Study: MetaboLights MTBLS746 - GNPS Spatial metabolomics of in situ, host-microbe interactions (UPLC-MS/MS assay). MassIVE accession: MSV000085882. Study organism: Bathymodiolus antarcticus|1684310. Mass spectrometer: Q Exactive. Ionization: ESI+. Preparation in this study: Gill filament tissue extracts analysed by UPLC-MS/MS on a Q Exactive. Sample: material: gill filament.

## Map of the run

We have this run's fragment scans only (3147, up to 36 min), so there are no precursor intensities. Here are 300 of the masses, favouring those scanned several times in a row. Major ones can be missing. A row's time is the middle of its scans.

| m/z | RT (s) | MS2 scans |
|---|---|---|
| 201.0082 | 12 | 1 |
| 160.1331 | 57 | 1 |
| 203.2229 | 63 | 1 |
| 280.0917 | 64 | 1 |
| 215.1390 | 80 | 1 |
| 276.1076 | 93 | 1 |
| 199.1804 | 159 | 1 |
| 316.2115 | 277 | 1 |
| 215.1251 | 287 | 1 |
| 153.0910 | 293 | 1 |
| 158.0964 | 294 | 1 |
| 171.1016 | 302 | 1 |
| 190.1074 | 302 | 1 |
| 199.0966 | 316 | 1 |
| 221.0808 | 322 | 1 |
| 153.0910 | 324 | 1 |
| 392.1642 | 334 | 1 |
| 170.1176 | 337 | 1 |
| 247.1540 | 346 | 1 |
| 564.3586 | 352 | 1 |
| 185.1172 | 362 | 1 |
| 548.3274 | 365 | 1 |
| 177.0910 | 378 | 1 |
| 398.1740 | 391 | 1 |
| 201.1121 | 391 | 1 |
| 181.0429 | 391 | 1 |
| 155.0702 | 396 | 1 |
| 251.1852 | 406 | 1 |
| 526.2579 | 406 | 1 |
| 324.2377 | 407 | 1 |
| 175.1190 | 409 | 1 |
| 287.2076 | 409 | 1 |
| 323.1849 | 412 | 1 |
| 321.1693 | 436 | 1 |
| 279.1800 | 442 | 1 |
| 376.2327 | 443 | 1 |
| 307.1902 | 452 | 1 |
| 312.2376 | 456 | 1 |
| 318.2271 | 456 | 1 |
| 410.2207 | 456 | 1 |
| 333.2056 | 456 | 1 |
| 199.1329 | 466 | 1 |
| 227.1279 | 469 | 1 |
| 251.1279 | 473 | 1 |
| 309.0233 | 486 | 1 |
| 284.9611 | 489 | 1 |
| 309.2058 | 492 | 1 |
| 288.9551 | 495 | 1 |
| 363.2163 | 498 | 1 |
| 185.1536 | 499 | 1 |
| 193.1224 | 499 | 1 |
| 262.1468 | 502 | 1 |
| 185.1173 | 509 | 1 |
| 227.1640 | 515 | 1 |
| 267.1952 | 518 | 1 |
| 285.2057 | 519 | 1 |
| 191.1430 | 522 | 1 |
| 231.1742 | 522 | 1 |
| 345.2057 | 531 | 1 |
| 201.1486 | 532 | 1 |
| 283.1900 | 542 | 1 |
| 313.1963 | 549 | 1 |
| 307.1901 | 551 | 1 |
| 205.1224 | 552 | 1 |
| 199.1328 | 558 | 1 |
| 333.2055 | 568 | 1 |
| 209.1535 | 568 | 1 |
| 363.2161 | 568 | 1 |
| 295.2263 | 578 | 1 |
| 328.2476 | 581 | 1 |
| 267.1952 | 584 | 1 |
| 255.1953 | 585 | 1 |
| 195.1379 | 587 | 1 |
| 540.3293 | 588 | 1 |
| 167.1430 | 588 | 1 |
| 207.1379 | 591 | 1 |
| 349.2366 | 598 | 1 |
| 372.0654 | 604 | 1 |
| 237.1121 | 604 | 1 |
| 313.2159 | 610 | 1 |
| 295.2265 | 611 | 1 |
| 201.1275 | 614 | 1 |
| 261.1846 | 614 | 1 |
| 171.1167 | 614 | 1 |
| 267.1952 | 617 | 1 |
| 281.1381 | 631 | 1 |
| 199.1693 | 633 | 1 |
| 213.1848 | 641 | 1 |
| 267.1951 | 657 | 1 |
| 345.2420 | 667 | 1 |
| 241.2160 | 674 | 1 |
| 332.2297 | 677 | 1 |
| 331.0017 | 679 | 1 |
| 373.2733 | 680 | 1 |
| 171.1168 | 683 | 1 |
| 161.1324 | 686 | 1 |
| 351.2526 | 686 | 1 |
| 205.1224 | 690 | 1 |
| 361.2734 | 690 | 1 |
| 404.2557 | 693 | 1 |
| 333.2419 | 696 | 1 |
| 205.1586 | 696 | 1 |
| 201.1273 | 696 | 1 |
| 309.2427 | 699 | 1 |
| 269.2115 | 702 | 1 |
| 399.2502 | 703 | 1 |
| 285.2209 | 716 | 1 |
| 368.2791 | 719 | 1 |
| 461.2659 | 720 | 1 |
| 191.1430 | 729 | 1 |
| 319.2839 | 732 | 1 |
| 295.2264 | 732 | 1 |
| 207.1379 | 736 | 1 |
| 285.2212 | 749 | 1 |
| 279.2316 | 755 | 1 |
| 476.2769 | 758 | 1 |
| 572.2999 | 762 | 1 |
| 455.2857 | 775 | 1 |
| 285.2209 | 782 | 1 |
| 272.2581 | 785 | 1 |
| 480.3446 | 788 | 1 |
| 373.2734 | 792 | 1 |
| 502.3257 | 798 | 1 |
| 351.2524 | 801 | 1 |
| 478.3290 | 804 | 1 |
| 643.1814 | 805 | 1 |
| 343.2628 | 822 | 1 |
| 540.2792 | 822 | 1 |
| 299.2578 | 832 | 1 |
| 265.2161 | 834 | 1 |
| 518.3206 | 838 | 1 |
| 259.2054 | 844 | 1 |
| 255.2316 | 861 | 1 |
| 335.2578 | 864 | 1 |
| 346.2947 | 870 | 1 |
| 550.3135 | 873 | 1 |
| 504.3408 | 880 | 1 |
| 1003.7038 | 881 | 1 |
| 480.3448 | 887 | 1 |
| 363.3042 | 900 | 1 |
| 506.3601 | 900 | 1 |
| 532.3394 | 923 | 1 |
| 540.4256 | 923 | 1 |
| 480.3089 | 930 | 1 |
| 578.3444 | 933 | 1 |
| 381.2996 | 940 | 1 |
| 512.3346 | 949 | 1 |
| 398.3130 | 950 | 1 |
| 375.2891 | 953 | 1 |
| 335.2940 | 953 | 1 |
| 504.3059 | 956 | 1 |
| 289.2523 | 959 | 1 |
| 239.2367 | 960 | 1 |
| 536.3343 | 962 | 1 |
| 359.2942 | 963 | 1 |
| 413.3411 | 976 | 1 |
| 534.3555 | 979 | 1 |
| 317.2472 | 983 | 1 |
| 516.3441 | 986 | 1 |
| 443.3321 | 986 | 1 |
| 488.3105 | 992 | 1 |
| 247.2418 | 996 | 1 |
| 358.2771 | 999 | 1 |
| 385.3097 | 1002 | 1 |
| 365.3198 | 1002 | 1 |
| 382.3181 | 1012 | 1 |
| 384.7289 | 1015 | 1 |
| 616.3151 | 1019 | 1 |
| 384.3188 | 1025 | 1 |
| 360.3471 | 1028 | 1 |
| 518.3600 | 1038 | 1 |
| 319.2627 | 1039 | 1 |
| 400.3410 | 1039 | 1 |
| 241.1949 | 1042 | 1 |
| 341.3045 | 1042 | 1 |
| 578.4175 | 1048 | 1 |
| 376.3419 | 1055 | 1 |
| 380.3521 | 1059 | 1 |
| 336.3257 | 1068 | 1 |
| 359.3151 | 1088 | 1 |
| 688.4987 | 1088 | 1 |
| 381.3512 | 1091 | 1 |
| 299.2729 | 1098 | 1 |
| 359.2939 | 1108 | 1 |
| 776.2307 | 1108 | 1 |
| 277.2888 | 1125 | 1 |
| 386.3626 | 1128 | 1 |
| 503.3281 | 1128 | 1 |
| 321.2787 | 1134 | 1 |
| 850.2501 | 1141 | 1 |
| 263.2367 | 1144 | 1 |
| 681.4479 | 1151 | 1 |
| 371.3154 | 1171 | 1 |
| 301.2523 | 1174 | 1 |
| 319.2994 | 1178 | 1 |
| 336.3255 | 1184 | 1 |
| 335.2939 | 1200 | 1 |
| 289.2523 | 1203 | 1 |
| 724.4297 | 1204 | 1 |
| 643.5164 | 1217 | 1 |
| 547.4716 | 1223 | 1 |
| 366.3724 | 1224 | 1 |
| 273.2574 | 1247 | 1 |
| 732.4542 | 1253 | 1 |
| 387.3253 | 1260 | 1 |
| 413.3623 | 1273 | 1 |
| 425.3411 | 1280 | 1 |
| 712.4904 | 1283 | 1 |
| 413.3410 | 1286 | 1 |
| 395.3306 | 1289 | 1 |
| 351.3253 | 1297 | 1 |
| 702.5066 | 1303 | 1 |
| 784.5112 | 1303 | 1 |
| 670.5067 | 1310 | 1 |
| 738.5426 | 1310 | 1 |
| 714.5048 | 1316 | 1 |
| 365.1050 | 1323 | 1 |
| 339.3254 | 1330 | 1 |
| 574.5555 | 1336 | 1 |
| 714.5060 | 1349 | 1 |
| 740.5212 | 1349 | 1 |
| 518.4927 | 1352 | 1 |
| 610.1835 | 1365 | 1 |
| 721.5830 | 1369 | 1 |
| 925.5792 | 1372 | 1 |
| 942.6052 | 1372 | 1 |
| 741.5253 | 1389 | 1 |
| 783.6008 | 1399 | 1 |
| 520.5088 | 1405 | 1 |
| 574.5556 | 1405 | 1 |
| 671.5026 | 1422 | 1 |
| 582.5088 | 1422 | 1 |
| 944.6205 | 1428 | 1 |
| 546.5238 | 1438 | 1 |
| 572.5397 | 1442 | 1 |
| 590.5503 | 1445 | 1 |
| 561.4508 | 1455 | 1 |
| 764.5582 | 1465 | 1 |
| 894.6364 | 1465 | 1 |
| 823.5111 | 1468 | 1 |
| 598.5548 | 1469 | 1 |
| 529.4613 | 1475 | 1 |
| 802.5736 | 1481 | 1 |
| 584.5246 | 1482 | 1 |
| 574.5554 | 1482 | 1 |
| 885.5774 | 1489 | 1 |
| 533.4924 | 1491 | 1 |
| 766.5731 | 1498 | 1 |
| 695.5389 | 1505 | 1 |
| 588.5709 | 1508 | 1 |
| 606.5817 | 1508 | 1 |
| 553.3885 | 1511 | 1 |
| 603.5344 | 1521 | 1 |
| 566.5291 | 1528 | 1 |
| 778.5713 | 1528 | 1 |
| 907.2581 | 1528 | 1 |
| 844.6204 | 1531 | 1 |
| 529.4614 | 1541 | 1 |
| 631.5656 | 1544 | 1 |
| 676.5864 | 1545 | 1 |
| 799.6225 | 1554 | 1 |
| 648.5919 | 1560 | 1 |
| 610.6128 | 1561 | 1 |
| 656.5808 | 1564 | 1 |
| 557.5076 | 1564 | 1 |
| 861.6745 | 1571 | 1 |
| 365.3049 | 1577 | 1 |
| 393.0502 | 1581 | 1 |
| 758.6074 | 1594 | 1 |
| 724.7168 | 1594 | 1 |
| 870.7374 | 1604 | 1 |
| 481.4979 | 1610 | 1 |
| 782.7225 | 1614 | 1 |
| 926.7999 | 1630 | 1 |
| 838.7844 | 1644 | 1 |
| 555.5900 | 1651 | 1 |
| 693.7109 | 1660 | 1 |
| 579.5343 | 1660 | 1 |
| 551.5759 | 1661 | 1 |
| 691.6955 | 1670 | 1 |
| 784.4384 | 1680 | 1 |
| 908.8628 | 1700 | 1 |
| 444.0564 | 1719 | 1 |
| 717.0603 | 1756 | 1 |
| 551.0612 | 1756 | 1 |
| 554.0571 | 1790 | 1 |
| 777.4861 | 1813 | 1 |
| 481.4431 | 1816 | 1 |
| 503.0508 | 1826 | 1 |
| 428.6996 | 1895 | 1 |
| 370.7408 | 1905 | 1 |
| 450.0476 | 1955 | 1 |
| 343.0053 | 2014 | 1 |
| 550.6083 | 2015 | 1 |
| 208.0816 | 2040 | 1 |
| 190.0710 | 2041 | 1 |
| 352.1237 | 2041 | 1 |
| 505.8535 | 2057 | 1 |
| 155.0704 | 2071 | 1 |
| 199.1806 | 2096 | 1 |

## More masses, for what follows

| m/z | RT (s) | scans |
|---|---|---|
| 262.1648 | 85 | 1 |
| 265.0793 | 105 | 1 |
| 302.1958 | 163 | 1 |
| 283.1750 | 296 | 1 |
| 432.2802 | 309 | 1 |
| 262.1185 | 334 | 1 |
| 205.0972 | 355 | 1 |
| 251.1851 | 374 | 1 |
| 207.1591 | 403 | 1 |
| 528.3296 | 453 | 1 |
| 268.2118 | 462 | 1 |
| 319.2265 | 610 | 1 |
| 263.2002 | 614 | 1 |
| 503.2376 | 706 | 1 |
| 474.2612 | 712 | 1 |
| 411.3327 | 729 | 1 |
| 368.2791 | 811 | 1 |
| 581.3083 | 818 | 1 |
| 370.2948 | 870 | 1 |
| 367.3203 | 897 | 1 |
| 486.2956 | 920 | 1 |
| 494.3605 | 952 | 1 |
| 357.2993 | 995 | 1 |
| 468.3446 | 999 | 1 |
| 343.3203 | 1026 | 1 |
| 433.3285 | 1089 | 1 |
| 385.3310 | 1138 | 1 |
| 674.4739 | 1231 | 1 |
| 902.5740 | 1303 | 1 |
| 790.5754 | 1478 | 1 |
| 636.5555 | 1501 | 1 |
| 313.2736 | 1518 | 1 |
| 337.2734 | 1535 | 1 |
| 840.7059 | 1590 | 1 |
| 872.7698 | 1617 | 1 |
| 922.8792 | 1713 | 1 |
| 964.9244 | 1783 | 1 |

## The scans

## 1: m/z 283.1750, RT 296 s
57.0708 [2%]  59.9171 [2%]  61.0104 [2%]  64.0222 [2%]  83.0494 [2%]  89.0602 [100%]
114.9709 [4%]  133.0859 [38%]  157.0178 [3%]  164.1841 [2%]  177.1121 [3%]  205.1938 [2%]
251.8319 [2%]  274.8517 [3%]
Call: [M+H]+ of C12H26O7, probably Hexaethylene glycol, OCCOCCOCCOCCOCCOCCO. Confidence 0.81.
Chance of each structure for C12H26O7 [M+H]+: Hexaethylene glycol, OCCOCCOCCOCCOCCOCCO, p=81%; something else, p=19%
Peak formulas, by exact mass: 89.0602: C4H9O2+ (piece *CCOCCO); 133.0859: C6H13O3+ (piece *CCOCCOCCO)

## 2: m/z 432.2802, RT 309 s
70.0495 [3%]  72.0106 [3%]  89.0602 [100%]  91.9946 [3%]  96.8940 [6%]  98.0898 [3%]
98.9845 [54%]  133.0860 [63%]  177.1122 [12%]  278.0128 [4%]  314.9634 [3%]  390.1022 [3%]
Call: [M+NH4]+ of C18H38O10, probably Nonaethylene glycol, OCCOCCOCCOCCOCCOCCOCCOCCOCCO. Confidence 0.77. Likely class: Organooxygen compounds. A better scan would help confirm this.
Chance of each structure for C18H38O10 [M+NH4]+: Nonaethylene glycol, OCCOCCOCCOCCOCCOCCOCCOCCOCCO, p=77%; something else, p=23%
Peak formulas, by exact mass: 89.0602: C4H9O2+ (piece *CCOCCO); 133.0860: C6H13O3+ (piece *CCOCCOCCO); 177.1122: C8H17O4+ (piece *CCOCCOCCOCCO)

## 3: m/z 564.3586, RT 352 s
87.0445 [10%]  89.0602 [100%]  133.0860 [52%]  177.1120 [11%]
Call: dodecaethylene glycol, OCCOCCOCCOCCOCCOCCOCCOCCOCCOCCOCCOCCO; C24H50O13, [M+NH4]+. No standard was run. Confidence 0.96.
Chance of each structure for C24H50O13 [M+NH4]+: dodecaethylene glycol, OCCOCCOCCOCCOCCOCCOCCOCCOCCOCCOCCOCCO, p=96%; something else, p=4%
Peak formulas, by exact mass: 87.0445: C4H7O2+; 89.0602: C4H9O2+ (piece *CCOCCO); 133.0860: C6H13O3+ (piece *CCOCCOCCO); 177.1120: C8H17O4+ (piece *CCOCCOCCOCCO)

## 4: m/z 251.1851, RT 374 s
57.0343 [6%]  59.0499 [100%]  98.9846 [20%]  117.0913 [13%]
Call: Tentatively Tetrapropylene glycol, CC(O)COC(C)COC(C)COC(C)CO (C12H26O5, [M+H]+). Confidence 0.53.
Chance of each structure for C12H26O5 [M+H]+: Tetrapropylene glycol, CC(O)COC(C)COC(C)COC(C)CO, p=53%; CC(O)COCC(C)OC(C)COCC(C)O, p=7%; 1-[2-[2-(2-hydroxypropoxy)propoxy]propoxy]propan-2-ol, CC(O)COCC(C)OCC(C)OCC(C)O, p=6%; 3-[3-[3-(3-hydroxypropoxy)propoxy]propoxy]propan-1-ol, OCCCOCCCOCCCOCCCO, p=4%; something else, p=30%
Peak formulas, by exact mass: 57.0343: C3H5O+; 59.0499: C3H7O+; 117.0913: C6H13O2+

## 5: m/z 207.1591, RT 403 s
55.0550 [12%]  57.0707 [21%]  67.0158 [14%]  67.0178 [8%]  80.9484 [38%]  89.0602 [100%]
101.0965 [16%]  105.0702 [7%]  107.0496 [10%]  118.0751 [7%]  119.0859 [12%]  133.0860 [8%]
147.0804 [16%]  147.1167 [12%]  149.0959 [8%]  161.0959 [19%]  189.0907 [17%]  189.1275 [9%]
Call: Likely Triethylene glycol monobutyl ether, CCCCOCCOCCOCCO or a close isomer (C10H22O4, [M+H]+). Confidence 0.72.
Chance of each structure for C10H22O4 [M+H]+: Triethylene glycol monobutyl ether, CCCCOCCOCCOCCO, p=19%; something else, p=81%
Peak formulas, by exact mass: 55.0550: C4H7+; 57.0707: C4H9+; 67.0178: C4H3O+; 89.0602: C4H9O2+; 101.0965: C6H13O+; 105.0702: C8H9+; 119.0859: C9H11+; 133.0860: C6H13O3+ loss of C4H10O

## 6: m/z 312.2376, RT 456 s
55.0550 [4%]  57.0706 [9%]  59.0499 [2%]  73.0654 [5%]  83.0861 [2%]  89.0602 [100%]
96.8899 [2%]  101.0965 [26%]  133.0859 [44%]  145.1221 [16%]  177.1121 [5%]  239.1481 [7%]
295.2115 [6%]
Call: [M+NH4]+ of C14H30O6, probably 2-[2-[2-[2-(2-butoxyethoxy)ethoxy]ethoxy]ethoxy]ethanol, CCCCOCCOCCOCCOCCOCCO. Confidence 0.75.
Chance of each structure for C14H30O6 [M+NH4]+: 2-[2-[2-[2-(2-butoxyethoxy)ethoxy]ethoxy]ethoxy]ethanol, CCCCOCCOCCOCCOCCOCCO, p=75%; something else, p=25%
Peak formulas, by exact mass: 55.0550: C4H7+; 57.0706: C4H9+ (piece *CCCC); 73.0654: C4H9O+ (piece *OCCCC); 89.0602: C4H9O2+ (piece *CCOCCO); 101.0965: C6H13O+ (piece *CCOCCCC); 133.0859: C6H13O3+ (piece *CCOCCOCCO); 145.1221: C8H17O2+ (piece *CCOCCOCCCC); 295.2115: C14H31O6+ loss of NH3

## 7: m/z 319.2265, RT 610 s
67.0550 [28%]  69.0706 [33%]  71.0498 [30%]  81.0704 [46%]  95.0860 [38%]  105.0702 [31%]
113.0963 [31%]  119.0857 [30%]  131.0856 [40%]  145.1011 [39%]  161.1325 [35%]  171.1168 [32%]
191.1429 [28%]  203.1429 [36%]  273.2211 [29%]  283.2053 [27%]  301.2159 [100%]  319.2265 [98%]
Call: Tentatively Prostaglandin A1, CCCCCC(O)C=CC1C=CC(=O)C1CCCCCCC(=O)O (C20H32O4, [M+H-H2O]+). Confidence 0.64.
Chance of each structure for C20H32O4 [M+H-H2O]+: Prostaglandin A1, CCCCCC(O)C=CC1C=CC(=O)C1CCCCCCC(=O)O, p=64%; CCCCCC(O)C=CC1=C(CCCCCCC(=O)O)CCC1=O, p=9%; CCCCCC1C(=O)C=CC1C=CC(O)CCCCCCC(=O)O, p=8%; CCCCCC(O)C=CC1CC(=O)C=C1CCCCCCC(=O)O, p=4%; something else, p=15%
Peak formulas, by exact mass: 67.0550: C5H7+; 69.0706: C5H9+; 71.0498: C4H7O+; 81.0704: C6H9+; 95.0860: C7H11+; 105.0702: C8H9+; 113.0963: C7H13O+; 119.0857: C9H11+; 131.0856: C10H11+; 145.1011: C11H13+; 161.1325: C12H17+; 171.1168: C13H15+; 191.1429: C13H19O+; 203.1429: C14H19O+; 273.2211: C19H29O+ loss of CH2O2; 319.2265: C20H31O3+ (precursor)

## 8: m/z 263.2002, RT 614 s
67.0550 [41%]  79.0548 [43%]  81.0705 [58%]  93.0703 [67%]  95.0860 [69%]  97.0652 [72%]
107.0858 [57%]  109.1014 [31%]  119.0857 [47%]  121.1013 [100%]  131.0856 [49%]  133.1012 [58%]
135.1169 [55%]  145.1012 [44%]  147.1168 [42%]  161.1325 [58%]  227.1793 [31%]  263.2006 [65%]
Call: Tentatively the lipid FA 17:3;O (C17H28O3, [M+H-H2O]+). Confidence 0.55.
Peak formulas, by exact mass: 67.0550: C5H7+; 79.0548: C6H7+; 81.0705: C6H9+; 93.0703: C7H9+; 95.0860: C7H11+; 97.0652: C6H9O+; 107.0858: C8H11+; 109.1014: C8H13+; 119.0857: C9H11+; 131.0856: C10H11+; 133.1012: C10H13+; 135.1169: C10H15+; 145.1012: C11H13+; 147.1168: C11H15+; 161.1325: C12H17+; 227.1793: C17H23+ loss of 2 H2O; 263.2006: C17H27O2+ (precursor)

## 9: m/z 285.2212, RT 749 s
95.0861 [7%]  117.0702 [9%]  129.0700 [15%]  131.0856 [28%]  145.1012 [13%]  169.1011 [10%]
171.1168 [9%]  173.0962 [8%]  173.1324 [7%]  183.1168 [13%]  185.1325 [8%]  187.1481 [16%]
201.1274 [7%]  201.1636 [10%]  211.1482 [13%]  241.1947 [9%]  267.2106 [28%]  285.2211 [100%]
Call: Tentatively the lipid FA 20:5 (C20H30O2, [M+H-H2O]+). Confidence 0.61.
Peak formulas, by exact mass: 95.0861: C7H11+; 117.0702: C9H9+; 129.0700: C10H9+; 131.0856: C10H11+; 145.1012: C11H13+; 169.1011: C13H13+; 171.1168: C13H15+; 173.0962: C12H13O+; 173.1324: C13H17+; 183.1168: C14H15+; 185.1325: C14H17+; 187.1481: C14H19+ loss of C6H10O; 201.1274: C14H17O+ loss of C6H12; 201.1636: C15H21+ loss of C5H8O; 211.1482: C16H19+ loss of C4H10O; 241.1947: C18H25+ loss of C2H4O; 267.2106: C20H27+ loss of H2O; 285.2211: C20H29O+ (precursor)

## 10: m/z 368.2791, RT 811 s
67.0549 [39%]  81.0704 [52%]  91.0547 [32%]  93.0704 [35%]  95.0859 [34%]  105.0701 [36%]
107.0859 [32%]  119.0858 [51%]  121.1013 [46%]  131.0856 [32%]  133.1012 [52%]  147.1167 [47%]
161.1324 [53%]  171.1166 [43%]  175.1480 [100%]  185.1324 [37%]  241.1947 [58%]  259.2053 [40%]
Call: Tentatively the lipid MG 18:4 (C21H34O4, [M+NH4]+). Confidence 0.51.
Peak formulas, by exact mass: 67.0549: C5H7+; 81.0704: C6H9+; 91.0547: C7H7+; 93.0704: C7H9+; 95.0859: C7H11+; 105.0701: C8H9+; 107.0859: C8H11+; 119.0858: C9H11+; 131.0856: C10H11+; 133.1012: C10H13+; 147.1167: C11H15+; 161.1324: C12H17+; 171.1166: C13H15+; 175.1480: C13H19+; 185.1324: C14H17+; 241.1947: C18H25+; 259.2053: C18H27O+

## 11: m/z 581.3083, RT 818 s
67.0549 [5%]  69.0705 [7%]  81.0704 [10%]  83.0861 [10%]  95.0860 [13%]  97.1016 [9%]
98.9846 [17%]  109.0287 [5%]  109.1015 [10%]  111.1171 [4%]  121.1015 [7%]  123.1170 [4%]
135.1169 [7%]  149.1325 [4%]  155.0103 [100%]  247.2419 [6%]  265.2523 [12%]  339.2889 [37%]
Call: Tentatively the lipid LPI 18:1 (C27H51O12P, [M+H-H2O]+). Confidence 0.54.
Peak formulas, by exact mass: 67.0549: C5H7+; 69.0705: C5H9+; 81.0704: C6H9+; 83.0861: C6H11+; 95.0860: C7H11+; 97.1016: C7H13+; 98.9846: H4O4P+; 109.0287: C6H5O2+; 109.1015: C8H13+; 111.1171: C8H15+; 135.1169: C10H15+; 149.1325: C11H17+; 155.0103: C3H8O5P+; 247.2419: C18H31+

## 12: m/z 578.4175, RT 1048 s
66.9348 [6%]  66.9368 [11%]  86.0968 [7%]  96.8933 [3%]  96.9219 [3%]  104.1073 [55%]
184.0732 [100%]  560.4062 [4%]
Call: LPC 22:1, C30H60NO7P, [M+H]+; lysophosphatidylcholine by its class-specific fragments.
Peak formulas, by exact mass: 86.0968: C5H12N+; 104.1073: C5H14NO+; 184.0732: C5H15NO4P+

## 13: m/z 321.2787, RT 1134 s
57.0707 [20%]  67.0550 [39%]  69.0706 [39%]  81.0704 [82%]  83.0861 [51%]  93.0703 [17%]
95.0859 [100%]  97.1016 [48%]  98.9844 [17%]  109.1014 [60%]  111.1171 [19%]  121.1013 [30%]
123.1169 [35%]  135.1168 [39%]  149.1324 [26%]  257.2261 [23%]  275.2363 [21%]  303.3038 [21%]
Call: Tentatively the lipid FA 20:2;O methyl ester (C21H38O3, [M+H-H2O]+). Confidence 0.82.
Peak formulas, by exact mass: 57.0707: C4H9+; 67.0550: C5H7+; 69.0706: C5H9+; 81.0704: C6H9+; 83.0861: C6H11+; 93.0703: C7H9+; 95.0859: C7H11+; 97.1016: C7H13+; 109.1014: C8H13+; 111.1171: C8H15+; 123.1169: C9H15+; 135.1168: C10H15+; 149.1324: C11H17+; 257.2261: C19H29+

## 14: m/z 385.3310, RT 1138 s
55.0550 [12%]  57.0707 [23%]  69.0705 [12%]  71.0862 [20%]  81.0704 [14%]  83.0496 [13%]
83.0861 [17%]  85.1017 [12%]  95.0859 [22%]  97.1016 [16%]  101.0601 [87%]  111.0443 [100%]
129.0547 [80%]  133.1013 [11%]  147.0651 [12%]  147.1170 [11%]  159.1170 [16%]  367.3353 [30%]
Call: Tentatively 6-heptadecoxy-6-oxohexanoic acid, CCCCCCCCCCCCCCCCCOC(=O)CCCCC(=O)O or a related isomer (C23H44O4, [M+H]+). Confidence 0.52.
Chance of each structure for C23H44O4 [M+H]+: 6-heptadecoxy-6-oxohexanoic acid, CCCCCCCCCCCCCCCCCOC(=O)CCCCC(=O)O, p=32%; 6-heptadecan-9-yloxy-6-oxohexanoic acid, CCCCCCCCC(CCCCCCCC)OC(=O)CCCCC(=O)O, p=6%; something else, p=62%
Peak formulas, by exact mass: 55.0550: C4H7+; 57.0707: C4H9+; 69.0705: C5H9+; 71.0862: C5H11+; 81.0704: C6H9+; 83.0496: C5H7O+; 83.0861: C6H11+; 85.1017: C6H13+; 95.0859: C7H11+; 97.1016: C7H13+; 101.0601: C5H9O2+; 111.0443: C6H7O2+; 129.0547: C6H9O3+; 133.1013: C10H13+; 147.0651: C6H11O4+; 147.1170: C11H15+; 159.1170: C12H15+

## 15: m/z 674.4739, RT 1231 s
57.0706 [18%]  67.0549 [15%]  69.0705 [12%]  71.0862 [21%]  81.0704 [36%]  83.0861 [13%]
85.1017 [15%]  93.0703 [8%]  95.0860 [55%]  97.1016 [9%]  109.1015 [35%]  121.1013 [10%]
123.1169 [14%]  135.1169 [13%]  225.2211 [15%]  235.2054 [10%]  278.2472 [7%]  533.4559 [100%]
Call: Fragments are those of a phosphatidylethanolamine. Mass fits PE 31:2, C36H68NO8P, as [M+H]+.
Peak formulas, by exact mass: 57.0706: C4H9+; 67.0549: C5H7+; 69.0705: C5H9+; 71.0862: C5H11+; 81.0704: C6H9+; 83.0861: C6H11+; 85.1017: C6H13+; 93.0703: C7H9+; 95.0860: C7H11+; 97.1016: C7H13+; 109.1015: C8H13+; 123.1169: C9H15+; 135.1169: C10H15+; 225.2211: C15H29O+; 235.2054: C16H27O+

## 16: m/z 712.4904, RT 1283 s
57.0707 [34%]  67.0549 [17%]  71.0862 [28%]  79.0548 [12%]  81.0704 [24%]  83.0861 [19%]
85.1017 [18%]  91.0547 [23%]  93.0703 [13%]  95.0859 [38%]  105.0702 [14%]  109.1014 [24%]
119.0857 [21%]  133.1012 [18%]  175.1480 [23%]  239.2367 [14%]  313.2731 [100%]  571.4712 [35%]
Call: phosphatidylethanolamine; PE 34:4; C39H70NO8P; [M+H]+.
Peak formulas, by exact mass: 57.0707: C4H9+; 67.0549: C5H7+; 71.0862: C5H11+; 79.0548: C6H7+; 81.0704: C6H9+; 83.0861: C6H11+; 85.1017: C6H13+; 91.0547: C7H7+; 93.0703: C7H9+; 95.0859: C7H11+; 105.0702: C8H9+; 109.1014: C8H13+; 119.0857: C9H11+; 133.1012: C10H13+; 175.1480: C13H19+; 239.2367: C16H31O+

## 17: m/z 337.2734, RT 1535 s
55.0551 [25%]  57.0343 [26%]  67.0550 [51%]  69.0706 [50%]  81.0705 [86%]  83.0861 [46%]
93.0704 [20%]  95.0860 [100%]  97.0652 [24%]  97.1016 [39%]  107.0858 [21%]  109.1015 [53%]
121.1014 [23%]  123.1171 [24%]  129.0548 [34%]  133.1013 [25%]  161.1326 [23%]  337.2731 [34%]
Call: Lipid MG 18:2 (C21H38O4, [M+H-H2O]+); chains and positions are not fixed. Confidence 0.91.
Peak formulas, by exact mass: 55.0551: C4H7+; 57.0343: C3H5O+; 67.0550: C5H7+; 69.0706: C5H9+; 81.0705: C6H9+; 83.0861: C6H11+; 93.0704: C7H9+; 95.0860: C7H11+; 97.0652: C6H9O+; 97.1016: C7H13+; 107.0858: C8H11+; 109.1015: C8H13+; 123.1171: C9H15+; 129.0548: C6H9O3+; 133.1013: C10H13+; 161.1326: C12H17+; 337.2731: C21H37O3+ (precursor)

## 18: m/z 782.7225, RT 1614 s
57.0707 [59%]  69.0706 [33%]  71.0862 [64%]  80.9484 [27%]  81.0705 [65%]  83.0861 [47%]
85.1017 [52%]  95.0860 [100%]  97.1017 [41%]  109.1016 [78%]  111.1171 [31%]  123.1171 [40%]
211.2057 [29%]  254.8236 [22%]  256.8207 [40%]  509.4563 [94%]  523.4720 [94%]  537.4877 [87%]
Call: [M+NH4]+ of TG 45:0, C48H92O6 (rule-based lipid annotation).
Peak formulas, by exact mass: 57.0707: C4H9+; 69.0706: C5H9+; 71.0862: C5H11+; 81.0705: C6H9+; 83.0861: C6H11+; 85.1017: C6H13+; 95.0860: C7H11+; 97.1017: C7H13+; 109.1016: C8H13+; 111.1171: C8H15+; 123.1171: C9H15+; 211.2057: C14H27O+; 509.4563: C32H61O4+; 523.4720: C33H63O4+; 537.4877: C34H65O4+

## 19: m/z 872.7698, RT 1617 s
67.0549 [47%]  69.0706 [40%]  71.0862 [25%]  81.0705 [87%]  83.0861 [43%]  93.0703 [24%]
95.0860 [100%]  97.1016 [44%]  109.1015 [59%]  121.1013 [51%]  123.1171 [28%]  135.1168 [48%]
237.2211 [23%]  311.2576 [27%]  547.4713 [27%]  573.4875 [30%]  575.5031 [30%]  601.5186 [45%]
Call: triacylglycerol; TG 52:4; C55H98O6; [M+NH4]+.
Peak formulas, by exact mass: 67.0549: C5H7+; 69.0706: C5H9+; 71.0862: C5H11+; 81.0705: C6H9+; 83.0861: C6H11+; 93.0703: C7H9+; 95.0860: C7H11+; 97.1016: C7H13+; 109.1015: C8H13+; 123.1171: C9H15+; 135.1168: C10H15+; 237.2211: C16H29O+; 573.4875: C37H65O4+; 575.5031: C37H67O4+; 601.5186: C39H69O4+

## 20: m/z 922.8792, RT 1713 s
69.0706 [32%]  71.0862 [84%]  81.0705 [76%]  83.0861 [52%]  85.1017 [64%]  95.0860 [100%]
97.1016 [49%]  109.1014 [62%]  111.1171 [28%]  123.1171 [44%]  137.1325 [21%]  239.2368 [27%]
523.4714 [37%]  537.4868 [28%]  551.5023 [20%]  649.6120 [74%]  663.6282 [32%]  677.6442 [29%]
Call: [M+NH4]+ of TG 55:0, C58H112O6 (rule-based lipid annotation). Only the total of carbons and double bonds is known.
Peak formulas, by exact mass: 69.0706: C5H9+; 71.0862: C5H11+; 81.0705: C6H9+; 83.0861: C6H11+; 85.1017: C6H13+; 95.0860: C7H11+; 97.1016: C7H13+; 109.1014: C8H13+; 111.1171: C8H15+; 123.1171: C9H15+; 137.1325: C10H17+; 239.2368: C16H31O+; 663.6282: C43H83O4+; 677.6442: C44H85O4+

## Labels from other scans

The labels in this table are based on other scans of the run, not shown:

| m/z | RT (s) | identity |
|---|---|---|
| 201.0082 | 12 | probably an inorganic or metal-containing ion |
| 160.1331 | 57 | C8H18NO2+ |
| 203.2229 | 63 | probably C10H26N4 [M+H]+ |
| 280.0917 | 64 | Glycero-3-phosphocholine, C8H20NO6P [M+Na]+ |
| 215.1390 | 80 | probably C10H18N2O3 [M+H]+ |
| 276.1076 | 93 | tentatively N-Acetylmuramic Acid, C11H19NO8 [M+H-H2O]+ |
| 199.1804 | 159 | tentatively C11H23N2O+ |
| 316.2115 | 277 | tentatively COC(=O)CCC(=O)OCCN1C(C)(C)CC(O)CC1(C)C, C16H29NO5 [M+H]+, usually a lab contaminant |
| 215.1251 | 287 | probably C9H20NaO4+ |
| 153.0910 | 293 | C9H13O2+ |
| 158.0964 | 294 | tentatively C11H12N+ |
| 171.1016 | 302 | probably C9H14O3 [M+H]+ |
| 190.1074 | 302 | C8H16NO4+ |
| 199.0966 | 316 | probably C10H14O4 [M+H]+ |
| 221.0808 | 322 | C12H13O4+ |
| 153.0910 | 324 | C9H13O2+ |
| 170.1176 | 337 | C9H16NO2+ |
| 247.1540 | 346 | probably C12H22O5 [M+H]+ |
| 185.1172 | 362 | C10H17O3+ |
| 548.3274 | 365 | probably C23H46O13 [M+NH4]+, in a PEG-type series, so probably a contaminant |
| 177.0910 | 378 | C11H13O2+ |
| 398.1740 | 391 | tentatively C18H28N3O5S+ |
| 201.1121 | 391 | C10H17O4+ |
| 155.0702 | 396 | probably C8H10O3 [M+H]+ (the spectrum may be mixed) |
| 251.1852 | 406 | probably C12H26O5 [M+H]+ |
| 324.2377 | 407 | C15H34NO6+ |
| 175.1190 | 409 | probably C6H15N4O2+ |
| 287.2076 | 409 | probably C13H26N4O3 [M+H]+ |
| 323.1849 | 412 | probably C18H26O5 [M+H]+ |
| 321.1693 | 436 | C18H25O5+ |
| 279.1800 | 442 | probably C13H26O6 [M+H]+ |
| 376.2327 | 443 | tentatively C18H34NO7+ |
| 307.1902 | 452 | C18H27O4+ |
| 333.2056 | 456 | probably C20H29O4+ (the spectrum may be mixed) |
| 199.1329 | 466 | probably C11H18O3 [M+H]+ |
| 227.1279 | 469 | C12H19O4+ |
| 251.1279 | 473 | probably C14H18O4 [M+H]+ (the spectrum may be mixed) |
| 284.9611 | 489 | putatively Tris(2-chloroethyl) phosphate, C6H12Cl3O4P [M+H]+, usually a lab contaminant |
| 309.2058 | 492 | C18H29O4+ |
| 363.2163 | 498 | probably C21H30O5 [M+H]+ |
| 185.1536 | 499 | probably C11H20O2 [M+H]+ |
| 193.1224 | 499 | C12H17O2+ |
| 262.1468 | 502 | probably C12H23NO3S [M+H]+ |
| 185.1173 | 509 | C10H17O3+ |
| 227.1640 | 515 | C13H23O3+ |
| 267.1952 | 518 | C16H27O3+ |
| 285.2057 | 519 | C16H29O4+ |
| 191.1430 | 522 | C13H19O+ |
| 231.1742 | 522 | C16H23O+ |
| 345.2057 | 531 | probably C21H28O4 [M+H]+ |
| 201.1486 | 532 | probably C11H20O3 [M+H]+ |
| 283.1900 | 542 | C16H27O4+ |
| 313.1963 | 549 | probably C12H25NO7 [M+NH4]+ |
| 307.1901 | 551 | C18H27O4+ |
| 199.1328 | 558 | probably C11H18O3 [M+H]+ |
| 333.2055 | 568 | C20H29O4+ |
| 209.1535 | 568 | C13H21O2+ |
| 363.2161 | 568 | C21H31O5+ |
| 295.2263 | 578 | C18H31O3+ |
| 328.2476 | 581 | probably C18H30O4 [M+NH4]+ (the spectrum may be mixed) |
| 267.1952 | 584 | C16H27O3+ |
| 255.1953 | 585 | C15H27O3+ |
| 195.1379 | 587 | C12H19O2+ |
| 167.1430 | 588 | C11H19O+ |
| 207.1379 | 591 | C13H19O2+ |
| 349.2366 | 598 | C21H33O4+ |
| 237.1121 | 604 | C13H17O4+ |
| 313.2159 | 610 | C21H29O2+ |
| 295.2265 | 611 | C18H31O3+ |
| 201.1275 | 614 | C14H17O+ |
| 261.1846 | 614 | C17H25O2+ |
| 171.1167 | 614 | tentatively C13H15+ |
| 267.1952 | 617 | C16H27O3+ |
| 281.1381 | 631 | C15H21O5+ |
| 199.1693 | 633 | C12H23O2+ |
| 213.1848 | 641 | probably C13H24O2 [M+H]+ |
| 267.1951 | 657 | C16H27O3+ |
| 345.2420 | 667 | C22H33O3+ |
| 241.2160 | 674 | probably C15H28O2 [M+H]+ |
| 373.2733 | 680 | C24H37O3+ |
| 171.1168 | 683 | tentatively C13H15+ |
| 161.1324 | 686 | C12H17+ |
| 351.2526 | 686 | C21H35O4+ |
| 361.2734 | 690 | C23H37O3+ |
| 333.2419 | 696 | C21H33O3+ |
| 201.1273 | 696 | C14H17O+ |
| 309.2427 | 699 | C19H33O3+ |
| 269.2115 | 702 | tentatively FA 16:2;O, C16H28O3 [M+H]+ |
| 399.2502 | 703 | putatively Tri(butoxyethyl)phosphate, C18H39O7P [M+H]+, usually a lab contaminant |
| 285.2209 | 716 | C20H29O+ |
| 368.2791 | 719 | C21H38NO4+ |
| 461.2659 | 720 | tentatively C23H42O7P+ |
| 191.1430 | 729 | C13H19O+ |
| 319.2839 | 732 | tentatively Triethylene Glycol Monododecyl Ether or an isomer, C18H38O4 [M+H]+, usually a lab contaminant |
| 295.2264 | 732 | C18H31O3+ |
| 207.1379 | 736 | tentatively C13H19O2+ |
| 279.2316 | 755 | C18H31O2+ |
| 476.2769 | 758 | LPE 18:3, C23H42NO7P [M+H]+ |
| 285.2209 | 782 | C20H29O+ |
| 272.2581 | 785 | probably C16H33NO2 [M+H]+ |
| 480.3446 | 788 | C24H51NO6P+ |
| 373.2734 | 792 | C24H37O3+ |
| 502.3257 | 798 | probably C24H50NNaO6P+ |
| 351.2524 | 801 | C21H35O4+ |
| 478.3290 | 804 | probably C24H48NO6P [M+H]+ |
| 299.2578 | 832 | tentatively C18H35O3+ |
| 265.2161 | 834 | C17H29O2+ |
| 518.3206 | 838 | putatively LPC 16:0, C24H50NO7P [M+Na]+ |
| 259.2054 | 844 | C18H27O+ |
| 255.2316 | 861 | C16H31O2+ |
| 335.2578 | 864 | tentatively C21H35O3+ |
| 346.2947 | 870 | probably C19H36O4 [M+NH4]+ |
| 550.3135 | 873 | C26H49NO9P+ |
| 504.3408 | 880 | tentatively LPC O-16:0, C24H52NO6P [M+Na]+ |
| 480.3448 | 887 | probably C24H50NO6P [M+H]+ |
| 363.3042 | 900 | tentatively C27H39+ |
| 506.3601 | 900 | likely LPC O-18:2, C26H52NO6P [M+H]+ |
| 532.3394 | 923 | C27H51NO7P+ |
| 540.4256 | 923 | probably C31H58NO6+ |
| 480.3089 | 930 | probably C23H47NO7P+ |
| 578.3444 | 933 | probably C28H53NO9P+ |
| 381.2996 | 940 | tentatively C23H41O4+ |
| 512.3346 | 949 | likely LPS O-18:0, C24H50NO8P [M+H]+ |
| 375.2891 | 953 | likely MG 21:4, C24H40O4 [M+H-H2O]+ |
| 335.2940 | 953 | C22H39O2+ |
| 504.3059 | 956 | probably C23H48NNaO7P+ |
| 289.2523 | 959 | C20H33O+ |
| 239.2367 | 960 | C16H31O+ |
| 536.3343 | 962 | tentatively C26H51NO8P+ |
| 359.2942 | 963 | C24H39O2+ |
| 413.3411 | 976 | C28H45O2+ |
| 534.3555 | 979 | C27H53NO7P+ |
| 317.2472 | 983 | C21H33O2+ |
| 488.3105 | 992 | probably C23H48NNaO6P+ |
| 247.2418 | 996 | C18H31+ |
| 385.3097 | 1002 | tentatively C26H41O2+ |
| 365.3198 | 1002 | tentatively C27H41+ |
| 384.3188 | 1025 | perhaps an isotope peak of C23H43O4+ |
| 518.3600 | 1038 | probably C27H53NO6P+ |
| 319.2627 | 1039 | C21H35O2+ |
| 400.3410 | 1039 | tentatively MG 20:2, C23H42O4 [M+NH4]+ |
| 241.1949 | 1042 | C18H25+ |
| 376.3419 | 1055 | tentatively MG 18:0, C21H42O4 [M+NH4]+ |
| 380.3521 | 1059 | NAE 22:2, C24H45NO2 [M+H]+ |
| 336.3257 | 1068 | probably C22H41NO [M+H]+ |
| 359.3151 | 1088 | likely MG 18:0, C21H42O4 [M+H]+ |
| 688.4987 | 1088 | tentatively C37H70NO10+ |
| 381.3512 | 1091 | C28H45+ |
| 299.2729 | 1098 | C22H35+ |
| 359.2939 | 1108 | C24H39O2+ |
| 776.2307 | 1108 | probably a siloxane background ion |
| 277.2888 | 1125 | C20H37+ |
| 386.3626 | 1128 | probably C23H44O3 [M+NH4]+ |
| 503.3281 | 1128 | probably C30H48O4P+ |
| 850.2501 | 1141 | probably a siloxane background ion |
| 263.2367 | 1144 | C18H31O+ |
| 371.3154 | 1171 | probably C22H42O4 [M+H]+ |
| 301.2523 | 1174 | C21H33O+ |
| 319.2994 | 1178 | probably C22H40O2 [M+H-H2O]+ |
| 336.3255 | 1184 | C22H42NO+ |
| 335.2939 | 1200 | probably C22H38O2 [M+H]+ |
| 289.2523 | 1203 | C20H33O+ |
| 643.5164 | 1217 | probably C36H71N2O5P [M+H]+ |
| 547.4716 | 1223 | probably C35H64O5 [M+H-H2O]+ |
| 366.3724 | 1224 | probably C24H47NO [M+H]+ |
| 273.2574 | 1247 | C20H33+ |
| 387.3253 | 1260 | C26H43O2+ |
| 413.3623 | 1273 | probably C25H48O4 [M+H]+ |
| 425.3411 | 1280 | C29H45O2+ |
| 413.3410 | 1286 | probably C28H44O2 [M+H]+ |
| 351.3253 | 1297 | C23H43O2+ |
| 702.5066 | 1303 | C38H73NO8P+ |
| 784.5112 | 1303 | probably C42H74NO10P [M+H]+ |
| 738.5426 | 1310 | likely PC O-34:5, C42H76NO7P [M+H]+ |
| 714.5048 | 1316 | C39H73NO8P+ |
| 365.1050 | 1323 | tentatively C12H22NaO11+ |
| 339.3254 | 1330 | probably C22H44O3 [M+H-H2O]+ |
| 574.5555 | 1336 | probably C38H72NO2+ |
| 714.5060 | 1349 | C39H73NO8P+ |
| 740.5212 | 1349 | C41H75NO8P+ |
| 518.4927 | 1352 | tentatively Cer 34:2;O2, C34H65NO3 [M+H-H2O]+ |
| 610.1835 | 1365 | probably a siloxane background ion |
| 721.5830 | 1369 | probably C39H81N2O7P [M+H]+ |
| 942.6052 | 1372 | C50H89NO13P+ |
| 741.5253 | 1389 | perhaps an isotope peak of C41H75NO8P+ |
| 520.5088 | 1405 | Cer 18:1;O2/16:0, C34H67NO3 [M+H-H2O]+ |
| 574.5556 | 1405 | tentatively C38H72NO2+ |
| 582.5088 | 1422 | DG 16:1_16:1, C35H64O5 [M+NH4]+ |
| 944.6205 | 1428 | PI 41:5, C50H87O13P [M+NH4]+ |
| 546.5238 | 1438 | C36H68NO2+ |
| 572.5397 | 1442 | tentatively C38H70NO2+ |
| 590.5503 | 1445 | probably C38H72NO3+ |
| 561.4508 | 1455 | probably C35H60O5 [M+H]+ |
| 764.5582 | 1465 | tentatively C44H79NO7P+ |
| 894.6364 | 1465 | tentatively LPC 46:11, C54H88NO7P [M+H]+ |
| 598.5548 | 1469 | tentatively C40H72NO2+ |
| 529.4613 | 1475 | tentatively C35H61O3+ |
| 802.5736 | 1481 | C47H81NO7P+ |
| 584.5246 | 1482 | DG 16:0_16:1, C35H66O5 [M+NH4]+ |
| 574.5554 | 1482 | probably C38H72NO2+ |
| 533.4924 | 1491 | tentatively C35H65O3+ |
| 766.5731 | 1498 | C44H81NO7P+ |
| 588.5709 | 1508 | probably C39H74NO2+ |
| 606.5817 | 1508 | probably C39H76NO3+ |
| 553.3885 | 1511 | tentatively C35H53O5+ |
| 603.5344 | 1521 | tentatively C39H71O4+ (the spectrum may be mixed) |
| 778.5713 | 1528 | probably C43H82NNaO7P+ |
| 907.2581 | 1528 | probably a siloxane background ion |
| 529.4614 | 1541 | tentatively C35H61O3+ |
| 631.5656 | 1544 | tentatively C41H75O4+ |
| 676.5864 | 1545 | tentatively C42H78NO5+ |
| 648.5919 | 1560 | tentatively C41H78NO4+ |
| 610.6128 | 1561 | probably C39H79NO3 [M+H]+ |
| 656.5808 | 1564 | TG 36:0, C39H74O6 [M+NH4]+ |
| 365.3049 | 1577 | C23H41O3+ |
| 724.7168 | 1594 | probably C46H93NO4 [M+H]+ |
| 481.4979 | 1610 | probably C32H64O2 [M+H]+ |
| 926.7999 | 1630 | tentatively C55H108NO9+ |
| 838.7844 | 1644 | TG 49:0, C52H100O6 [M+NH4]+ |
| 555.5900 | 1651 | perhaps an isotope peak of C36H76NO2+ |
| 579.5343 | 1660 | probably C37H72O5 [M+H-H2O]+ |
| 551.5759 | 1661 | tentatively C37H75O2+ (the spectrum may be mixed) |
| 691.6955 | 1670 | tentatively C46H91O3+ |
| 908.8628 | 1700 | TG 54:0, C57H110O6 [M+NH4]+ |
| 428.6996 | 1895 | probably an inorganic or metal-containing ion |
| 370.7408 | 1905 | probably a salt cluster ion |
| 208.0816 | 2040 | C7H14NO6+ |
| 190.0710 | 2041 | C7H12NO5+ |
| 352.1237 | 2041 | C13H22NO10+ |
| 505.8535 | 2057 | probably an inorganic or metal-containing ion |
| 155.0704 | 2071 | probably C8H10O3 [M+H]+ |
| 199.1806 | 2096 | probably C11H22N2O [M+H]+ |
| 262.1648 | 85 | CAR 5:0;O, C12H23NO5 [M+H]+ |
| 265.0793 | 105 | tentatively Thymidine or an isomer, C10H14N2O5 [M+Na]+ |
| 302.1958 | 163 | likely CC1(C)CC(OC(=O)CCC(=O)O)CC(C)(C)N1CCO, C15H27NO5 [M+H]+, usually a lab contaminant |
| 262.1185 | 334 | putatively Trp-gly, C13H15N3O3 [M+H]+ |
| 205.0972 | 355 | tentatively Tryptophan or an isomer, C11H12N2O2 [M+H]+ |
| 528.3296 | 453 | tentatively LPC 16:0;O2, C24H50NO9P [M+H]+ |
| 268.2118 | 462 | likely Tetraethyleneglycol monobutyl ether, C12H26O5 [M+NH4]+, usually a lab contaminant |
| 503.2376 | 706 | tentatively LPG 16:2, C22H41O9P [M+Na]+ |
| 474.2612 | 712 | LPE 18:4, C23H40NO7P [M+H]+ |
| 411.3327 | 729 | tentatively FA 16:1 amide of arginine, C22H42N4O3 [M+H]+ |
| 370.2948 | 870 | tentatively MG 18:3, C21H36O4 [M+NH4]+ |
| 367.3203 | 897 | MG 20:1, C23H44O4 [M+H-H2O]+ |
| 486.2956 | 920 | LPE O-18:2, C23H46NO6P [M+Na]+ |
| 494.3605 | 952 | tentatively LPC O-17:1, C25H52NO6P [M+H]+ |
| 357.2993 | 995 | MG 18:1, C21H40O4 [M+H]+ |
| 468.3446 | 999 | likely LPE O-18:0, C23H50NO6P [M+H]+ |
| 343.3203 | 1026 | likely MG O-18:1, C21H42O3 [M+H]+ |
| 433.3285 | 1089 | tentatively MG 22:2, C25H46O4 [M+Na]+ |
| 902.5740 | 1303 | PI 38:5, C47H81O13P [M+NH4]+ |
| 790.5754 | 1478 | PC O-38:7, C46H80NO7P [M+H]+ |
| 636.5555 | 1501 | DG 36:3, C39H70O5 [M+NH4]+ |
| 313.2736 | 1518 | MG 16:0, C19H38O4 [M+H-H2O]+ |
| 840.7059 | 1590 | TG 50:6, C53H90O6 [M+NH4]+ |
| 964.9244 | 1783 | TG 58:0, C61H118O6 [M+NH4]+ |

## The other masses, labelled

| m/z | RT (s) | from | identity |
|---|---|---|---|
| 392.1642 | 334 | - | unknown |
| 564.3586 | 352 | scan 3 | dodecaethylene glycol, C24H50O13 [M+NH4]+, usually a lab contaminant |
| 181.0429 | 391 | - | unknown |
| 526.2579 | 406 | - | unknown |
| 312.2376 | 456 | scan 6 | likely 2-[2-[2-[2-(2-butoxyethoxy)ethoxy]ethoxy]ethoxy]ethanol, C14H30O6 [M+NH4]+, usually a lab contaminant |
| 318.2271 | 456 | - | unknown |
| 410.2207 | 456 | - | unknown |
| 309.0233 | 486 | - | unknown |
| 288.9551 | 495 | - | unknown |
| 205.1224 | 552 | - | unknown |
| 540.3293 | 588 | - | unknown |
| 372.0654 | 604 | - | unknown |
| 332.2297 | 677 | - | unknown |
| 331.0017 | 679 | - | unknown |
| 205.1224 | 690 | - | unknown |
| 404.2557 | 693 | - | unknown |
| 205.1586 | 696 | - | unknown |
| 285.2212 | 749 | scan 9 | tentatively FA 20:5, C20H30O2 [M+H-H2O]+ |
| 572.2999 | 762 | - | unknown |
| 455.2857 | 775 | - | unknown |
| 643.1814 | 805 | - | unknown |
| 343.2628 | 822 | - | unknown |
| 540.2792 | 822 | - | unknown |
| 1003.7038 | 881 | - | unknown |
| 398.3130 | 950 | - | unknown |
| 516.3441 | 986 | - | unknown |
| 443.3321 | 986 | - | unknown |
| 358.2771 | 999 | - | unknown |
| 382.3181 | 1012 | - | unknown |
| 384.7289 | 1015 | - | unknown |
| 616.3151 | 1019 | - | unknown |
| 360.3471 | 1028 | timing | probably [M+NH4]+ of the molecule that gives 343.3203 (likely MG O-18:1) |
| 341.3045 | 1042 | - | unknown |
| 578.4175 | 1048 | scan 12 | LPC 22:1, C30H60NO7P [M+H]+ |
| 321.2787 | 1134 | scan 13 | tentatively FA 20:2;O methyl ester, C21H38O3 [M+H-H2O]+ |
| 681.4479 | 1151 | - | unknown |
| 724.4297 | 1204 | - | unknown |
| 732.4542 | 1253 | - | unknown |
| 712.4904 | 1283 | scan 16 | PE 34:4, C39H70NO8P [M+H]+ |
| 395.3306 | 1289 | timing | probably [M+H-H2O]+ of the molecule that gives 413.3410 (C28H44O2) |
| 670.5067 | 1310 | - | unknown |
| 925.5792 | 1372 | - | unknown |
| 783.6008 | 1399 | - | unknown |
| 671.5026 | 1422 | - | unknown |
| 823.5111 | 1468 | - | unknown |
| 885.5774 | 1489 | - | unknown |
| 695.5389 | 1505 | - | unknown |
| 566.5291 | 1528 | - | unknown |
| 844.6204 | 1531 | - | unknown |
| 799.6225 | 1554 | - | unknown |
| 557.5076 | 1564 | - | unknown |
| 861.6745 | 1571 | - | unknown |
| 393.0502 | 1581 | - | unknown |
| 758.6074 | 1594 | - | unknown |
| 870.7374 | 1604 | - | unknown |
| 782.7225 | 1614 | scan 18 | TG 45:0, C48H92O6 [M+NH4]+ |
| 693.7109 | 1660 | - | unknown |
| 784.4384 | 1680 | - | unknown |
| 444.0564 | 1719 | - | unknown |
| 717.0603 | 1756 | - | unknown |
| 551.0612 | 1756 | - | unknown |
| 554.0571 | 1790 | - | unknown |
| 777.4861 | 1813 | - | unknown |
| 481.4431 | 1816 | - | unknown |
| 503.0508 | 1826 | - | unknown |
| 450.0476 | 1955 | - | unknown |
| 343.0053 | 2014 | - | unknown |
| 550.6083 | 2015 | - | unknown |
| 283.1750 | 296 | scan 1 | likely Hexaethylene glycol, C12H26O7 [M+H]+, usually a lab contaminant |
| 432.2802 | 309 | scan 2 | likely Nonaethylene glycol, C18H38O10 [M+NH4]+, usually a lab contaminant |
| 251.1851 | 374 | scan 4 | tentatively Tetrapropylene glycol, C12H26O5 [M+H]+, usually a lab contaminant |
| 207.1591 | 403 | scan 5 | likely Triethylene glycol monobutyl ether or an isomer, C10H22O4 [M+H]+, usually a lab contaminant |
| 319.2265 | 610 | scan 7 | tentatively Prostaglandin A1, C20H32O4 [M+H-H2O]+ |
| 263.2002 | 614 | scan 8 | tentatively FA 17:3;O, C17H28O3 [M+H-H2O]+ |
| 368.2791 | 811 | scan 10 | tentatively MG 18:4, C21H34O4 [M+NH4]+ |
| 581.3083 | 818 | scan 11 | tentatively LPI 18:1, C27H51O12P [M+H-H2O]+ |
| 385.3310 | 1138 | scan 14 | tentatively 6-heptadecoxy-6-oxohexanoic acid or an isomer, C23H44O4 [M+H]+ |
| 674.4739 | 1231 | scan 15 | PE 31:2, C36H68NO8P [M+H]+ |
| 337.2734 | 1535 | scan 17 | MG 18:2, C21H38O4 [M+H-H2O]+ |
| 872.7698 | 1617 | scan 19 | TG 52:4, C55H98O6 [M+NH4]+ |
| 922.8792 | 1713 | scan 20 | TG 55:0, C58H112O6 [M+NH4]+ |

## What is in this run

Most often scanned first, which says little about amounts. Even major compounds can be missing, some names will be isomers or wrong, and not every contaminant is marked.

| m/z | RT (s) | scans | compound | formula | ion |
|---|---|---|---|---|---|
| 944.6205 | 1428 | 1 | PI 41:5 | C50H87O13P | [M+NH4]+ |
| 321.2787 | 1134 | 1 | tentatively FA 20:2;O methyl ester | C21H38O3 | [M+H-H2O]+ |
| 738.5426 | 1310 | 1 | likely PC O-34:5 | C42H76NO7P | [M+H]+ |
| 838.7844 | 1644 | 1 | TG 49:0 | C52H100O6 | [M+NH4]+ |
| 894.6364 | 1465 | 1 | tentatively LPC 46:11 | C54H88NO7P | [M+H]+ |
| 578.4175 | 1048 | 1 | LPC 22:1 | C30H60NO7P | [M+H]+ |
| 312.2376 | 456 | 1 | likely 2-[2-[2-[2-(2-butoxyethoxy)ethoxy]ethoxy]ethoxy]ethanol, usually a lab contaminant | C14H30O6 | [M+NH4]+ |
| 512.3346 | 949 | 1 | likely LPS O-18:0 | C24H50NO8P | [M+H]+ |
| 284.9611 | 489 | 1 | putatively Tris(2-chloroethyl) phosphate, usually a lab contaminant | C6H12Cl3O4P | [M+H]+ |
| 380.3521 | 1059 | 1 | NAE 22:2 | C24H45NO2 | [M+H]+ |
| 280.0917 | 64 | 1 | Glycero-3-phosphocholine | C8H20NO6P | [M+Na]+ |
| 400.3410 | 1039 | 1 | tentatively MG 20:2 | C23H42O4 | [M+NH4]+ |
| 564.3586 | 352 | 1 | dodecaethylene glycol, usually a lab contaminant | C24H50O13 | [M+NH4]+ |
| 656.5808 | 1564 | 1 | TG 36:0 | C39H74O6 | [M+NH4]+ |
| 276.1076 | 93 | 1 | tentatively N-Acetylmuramic Acid | C11H19NO8 | [M+H-H2O]+ |
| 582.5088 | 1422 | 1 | DG 16:1_16:1 | C35H64O5 | [M+NH4]+ |
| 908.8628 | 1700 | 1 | TG 54:0 | C57H110O6 | [M+NH4]+ |
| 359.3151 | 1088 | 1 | likely MG 18:0 | C21H42O4 | [M+H]+ |
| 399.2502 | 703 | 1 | putatively Tri(butoxyethyl)phosphate, usually a lab contaminant | C18H39O7P | [M+H]+ |
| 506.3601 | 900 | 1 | likely LPC O-18:2 | C26H52NO6P | [M+H]+ |
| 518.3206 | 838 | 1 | putatively LPC 16:0 | C24H50NO7P | [M+Na]+ |
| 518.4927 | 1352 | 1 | tentatively Cer 34:2;O2 | C34H65NO3 | [M+H-H2O]+ |
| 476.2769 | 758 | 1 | LPE 18:3 | C23H42NO7P | [M+H]+ |
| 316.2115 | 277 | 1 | tentatively COC(=O)CCC(=O)OCCN1C(C)(C)CC(O)CC1(C)C, usually a lab contaminant | C16H29NO5 | [M+H]+ |
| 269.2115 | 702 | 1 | tentatively FA 16:2;O | C16H28O3 | [M+H]+ |
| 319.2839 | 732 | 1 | tentatively Triethylene Glycol Monododecyl Ether or an isomer, usually a lab contaminant | C18H38O4 | [M+H]+ |
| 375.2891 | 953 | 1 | likely MG 21:4 | C24H40O4 | [M+H-H2O]+ |
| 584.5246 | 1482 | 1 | DG 16:0_16:1 | C35H66O5 | [M+NH4]+ |
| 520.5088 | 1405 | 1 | Cer 18:1;O2/16:0 | C34H67NO3 | [M+H-H2O]+ |
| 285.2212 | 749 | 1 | tentatively FA 20:5 | C20H30O2 | [M+H-H2O]+ |
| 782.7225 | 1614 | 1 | TG 45:0 | C48H92O6 | [M+NH4]+ |
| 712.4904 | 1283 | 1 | PE 34:4 | C39H70NO8P | [M+H]+ |
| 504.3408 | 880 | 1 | tentatively LPC O-16:0 | C24H52NO6P | [M+Na]+ |
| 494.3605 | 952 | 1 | tentatively LPC O-17:1 | C25H52NO6P | [M+H]+ |
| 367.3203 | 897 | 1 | MG 20:1 | C23H44O4 | [M+H-H2O]+ |
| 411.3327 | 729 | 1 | tentatively FA 16:1 amide of arginine | C22H42N4O3 | [M+H]+ |
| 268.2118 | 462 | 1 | likely Tetraethyleneglycol monobutyl ether, usually a lab contaminant | C12H26O5 | [M+NH4]+ |
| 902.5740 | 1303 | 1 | PI 38:5 | C47H81O13P | [M+NH4]+ |
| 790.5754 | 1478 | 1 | PC O-38:7 | C46H80NO7P | [M+H]+ |
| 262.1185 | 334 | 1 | putatively Trp-gly | C13H15N3O3 | [M+H]+ |
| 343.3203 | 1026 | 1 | likely MG O-18:1 | C21H42O3 | [M+H]+ |
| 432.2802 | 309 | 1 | likely Nonaethylene glycol, usually a lab contaminant | C18H38O10 | [M+NH4]+ |
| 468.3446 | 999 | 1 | likely LPE O-18:0 | C23H50NO6P | [M+H]+ |
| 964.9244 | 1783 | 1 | TG 58:0 | C61H118O6 | [M+NH4]+ |
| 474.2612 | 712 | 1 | LPE 18:4 | C23H40NO7P | [M+H]+ |
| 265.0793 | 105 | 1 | tentatively Thymidine or an isomer | C10H14N2O5 | [M+Na]+ |
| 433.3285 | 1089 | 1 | tentatively MG 22:2 | C25H46O4 | [M+Na]+ |
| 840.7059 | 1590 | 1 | TG 50:6 | C53H90O6 | [M+NH4]+ |
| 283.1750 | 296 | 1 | likely Hexaethylene glycol, usually a lab contaminant | C12H26O7 | [M+H]+ |
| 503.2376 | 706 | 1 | tentatively LPG 16:2 | C22H41O9P | [M+Na]+ |
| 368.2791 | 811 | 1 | tentatively MG 18:4 | C21H34O4 | [M+NH4]+ |
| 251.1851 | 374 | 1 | tentatively Tetrapropylene glycol, usually a lab contaminant | C12H26O5 | [M+H]+ |
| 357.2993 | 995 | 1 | MG 18:1 | C21H40O4 | [M+H]+ |
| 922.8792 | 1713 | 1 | TG 55:0 | C58H112O6 | [M+NH4]+ |
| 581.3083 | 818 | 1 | tentatively LPI 18:1 | C27H51O12P | [M+H-H2O]+ |
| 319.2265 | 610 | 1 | tentatively Prostaglandin A1 | C20H32O4 | [M+H-H2O]+ |
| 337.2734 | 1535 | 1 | MG 18:2 | C21H38O4 | [M+H-H2O]+ |
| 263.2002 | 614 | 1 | tentatively FA 17:3;O | C17H28O3 | [M+H-H2O]+ |
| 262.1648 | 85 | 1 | CAR 5:0;O | C12H23NO5 | [M+H]+ |
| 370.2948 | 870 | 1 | tentatively MG 18:3 | C21H36O4 | [M+NH4]+ |
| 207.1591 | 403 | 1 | likely Triethylene glycol monobutyl ether or an isomer, usually a lab contaminant | C10H22O4 | [M+H]+ |
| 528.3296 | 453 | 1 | tentatively LPC 16:0;O2 | C24H50NO9P | [M+H]+ |
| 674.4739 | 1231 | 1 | PE 31:2 | C36H68NO8P | [M+H]+ |
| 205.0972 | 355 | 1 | tentatively Tryptophan or an isomer | C11H12N2O2 | [M+H]+ |
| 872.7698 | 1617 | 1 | TG 52:4 | C55H98O6 | [M+NH4]+ |
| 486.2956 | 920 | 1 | LPE O-18:2 | C23H46NO6P | [M+Na]+ |
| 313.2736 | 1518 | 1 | MG 16:0 | C19H38O4 | [M+H-H2O]+ |
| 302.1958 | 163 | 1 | likely CC1(C)CC(OC(=O)CCC(=O)O)CC(C)(C)N1CCO, usually a lab contaminant | C15H27NO5 | [M+H]+ |
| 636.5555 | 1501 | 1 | DG 36:3 | C39H70O5 | [M+NH4]+ |
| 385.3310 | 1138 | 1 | tentatively 6-heptadecoxy-6-oxohexanoic acid or an isomer | C23H44O4 | [M+H]+ |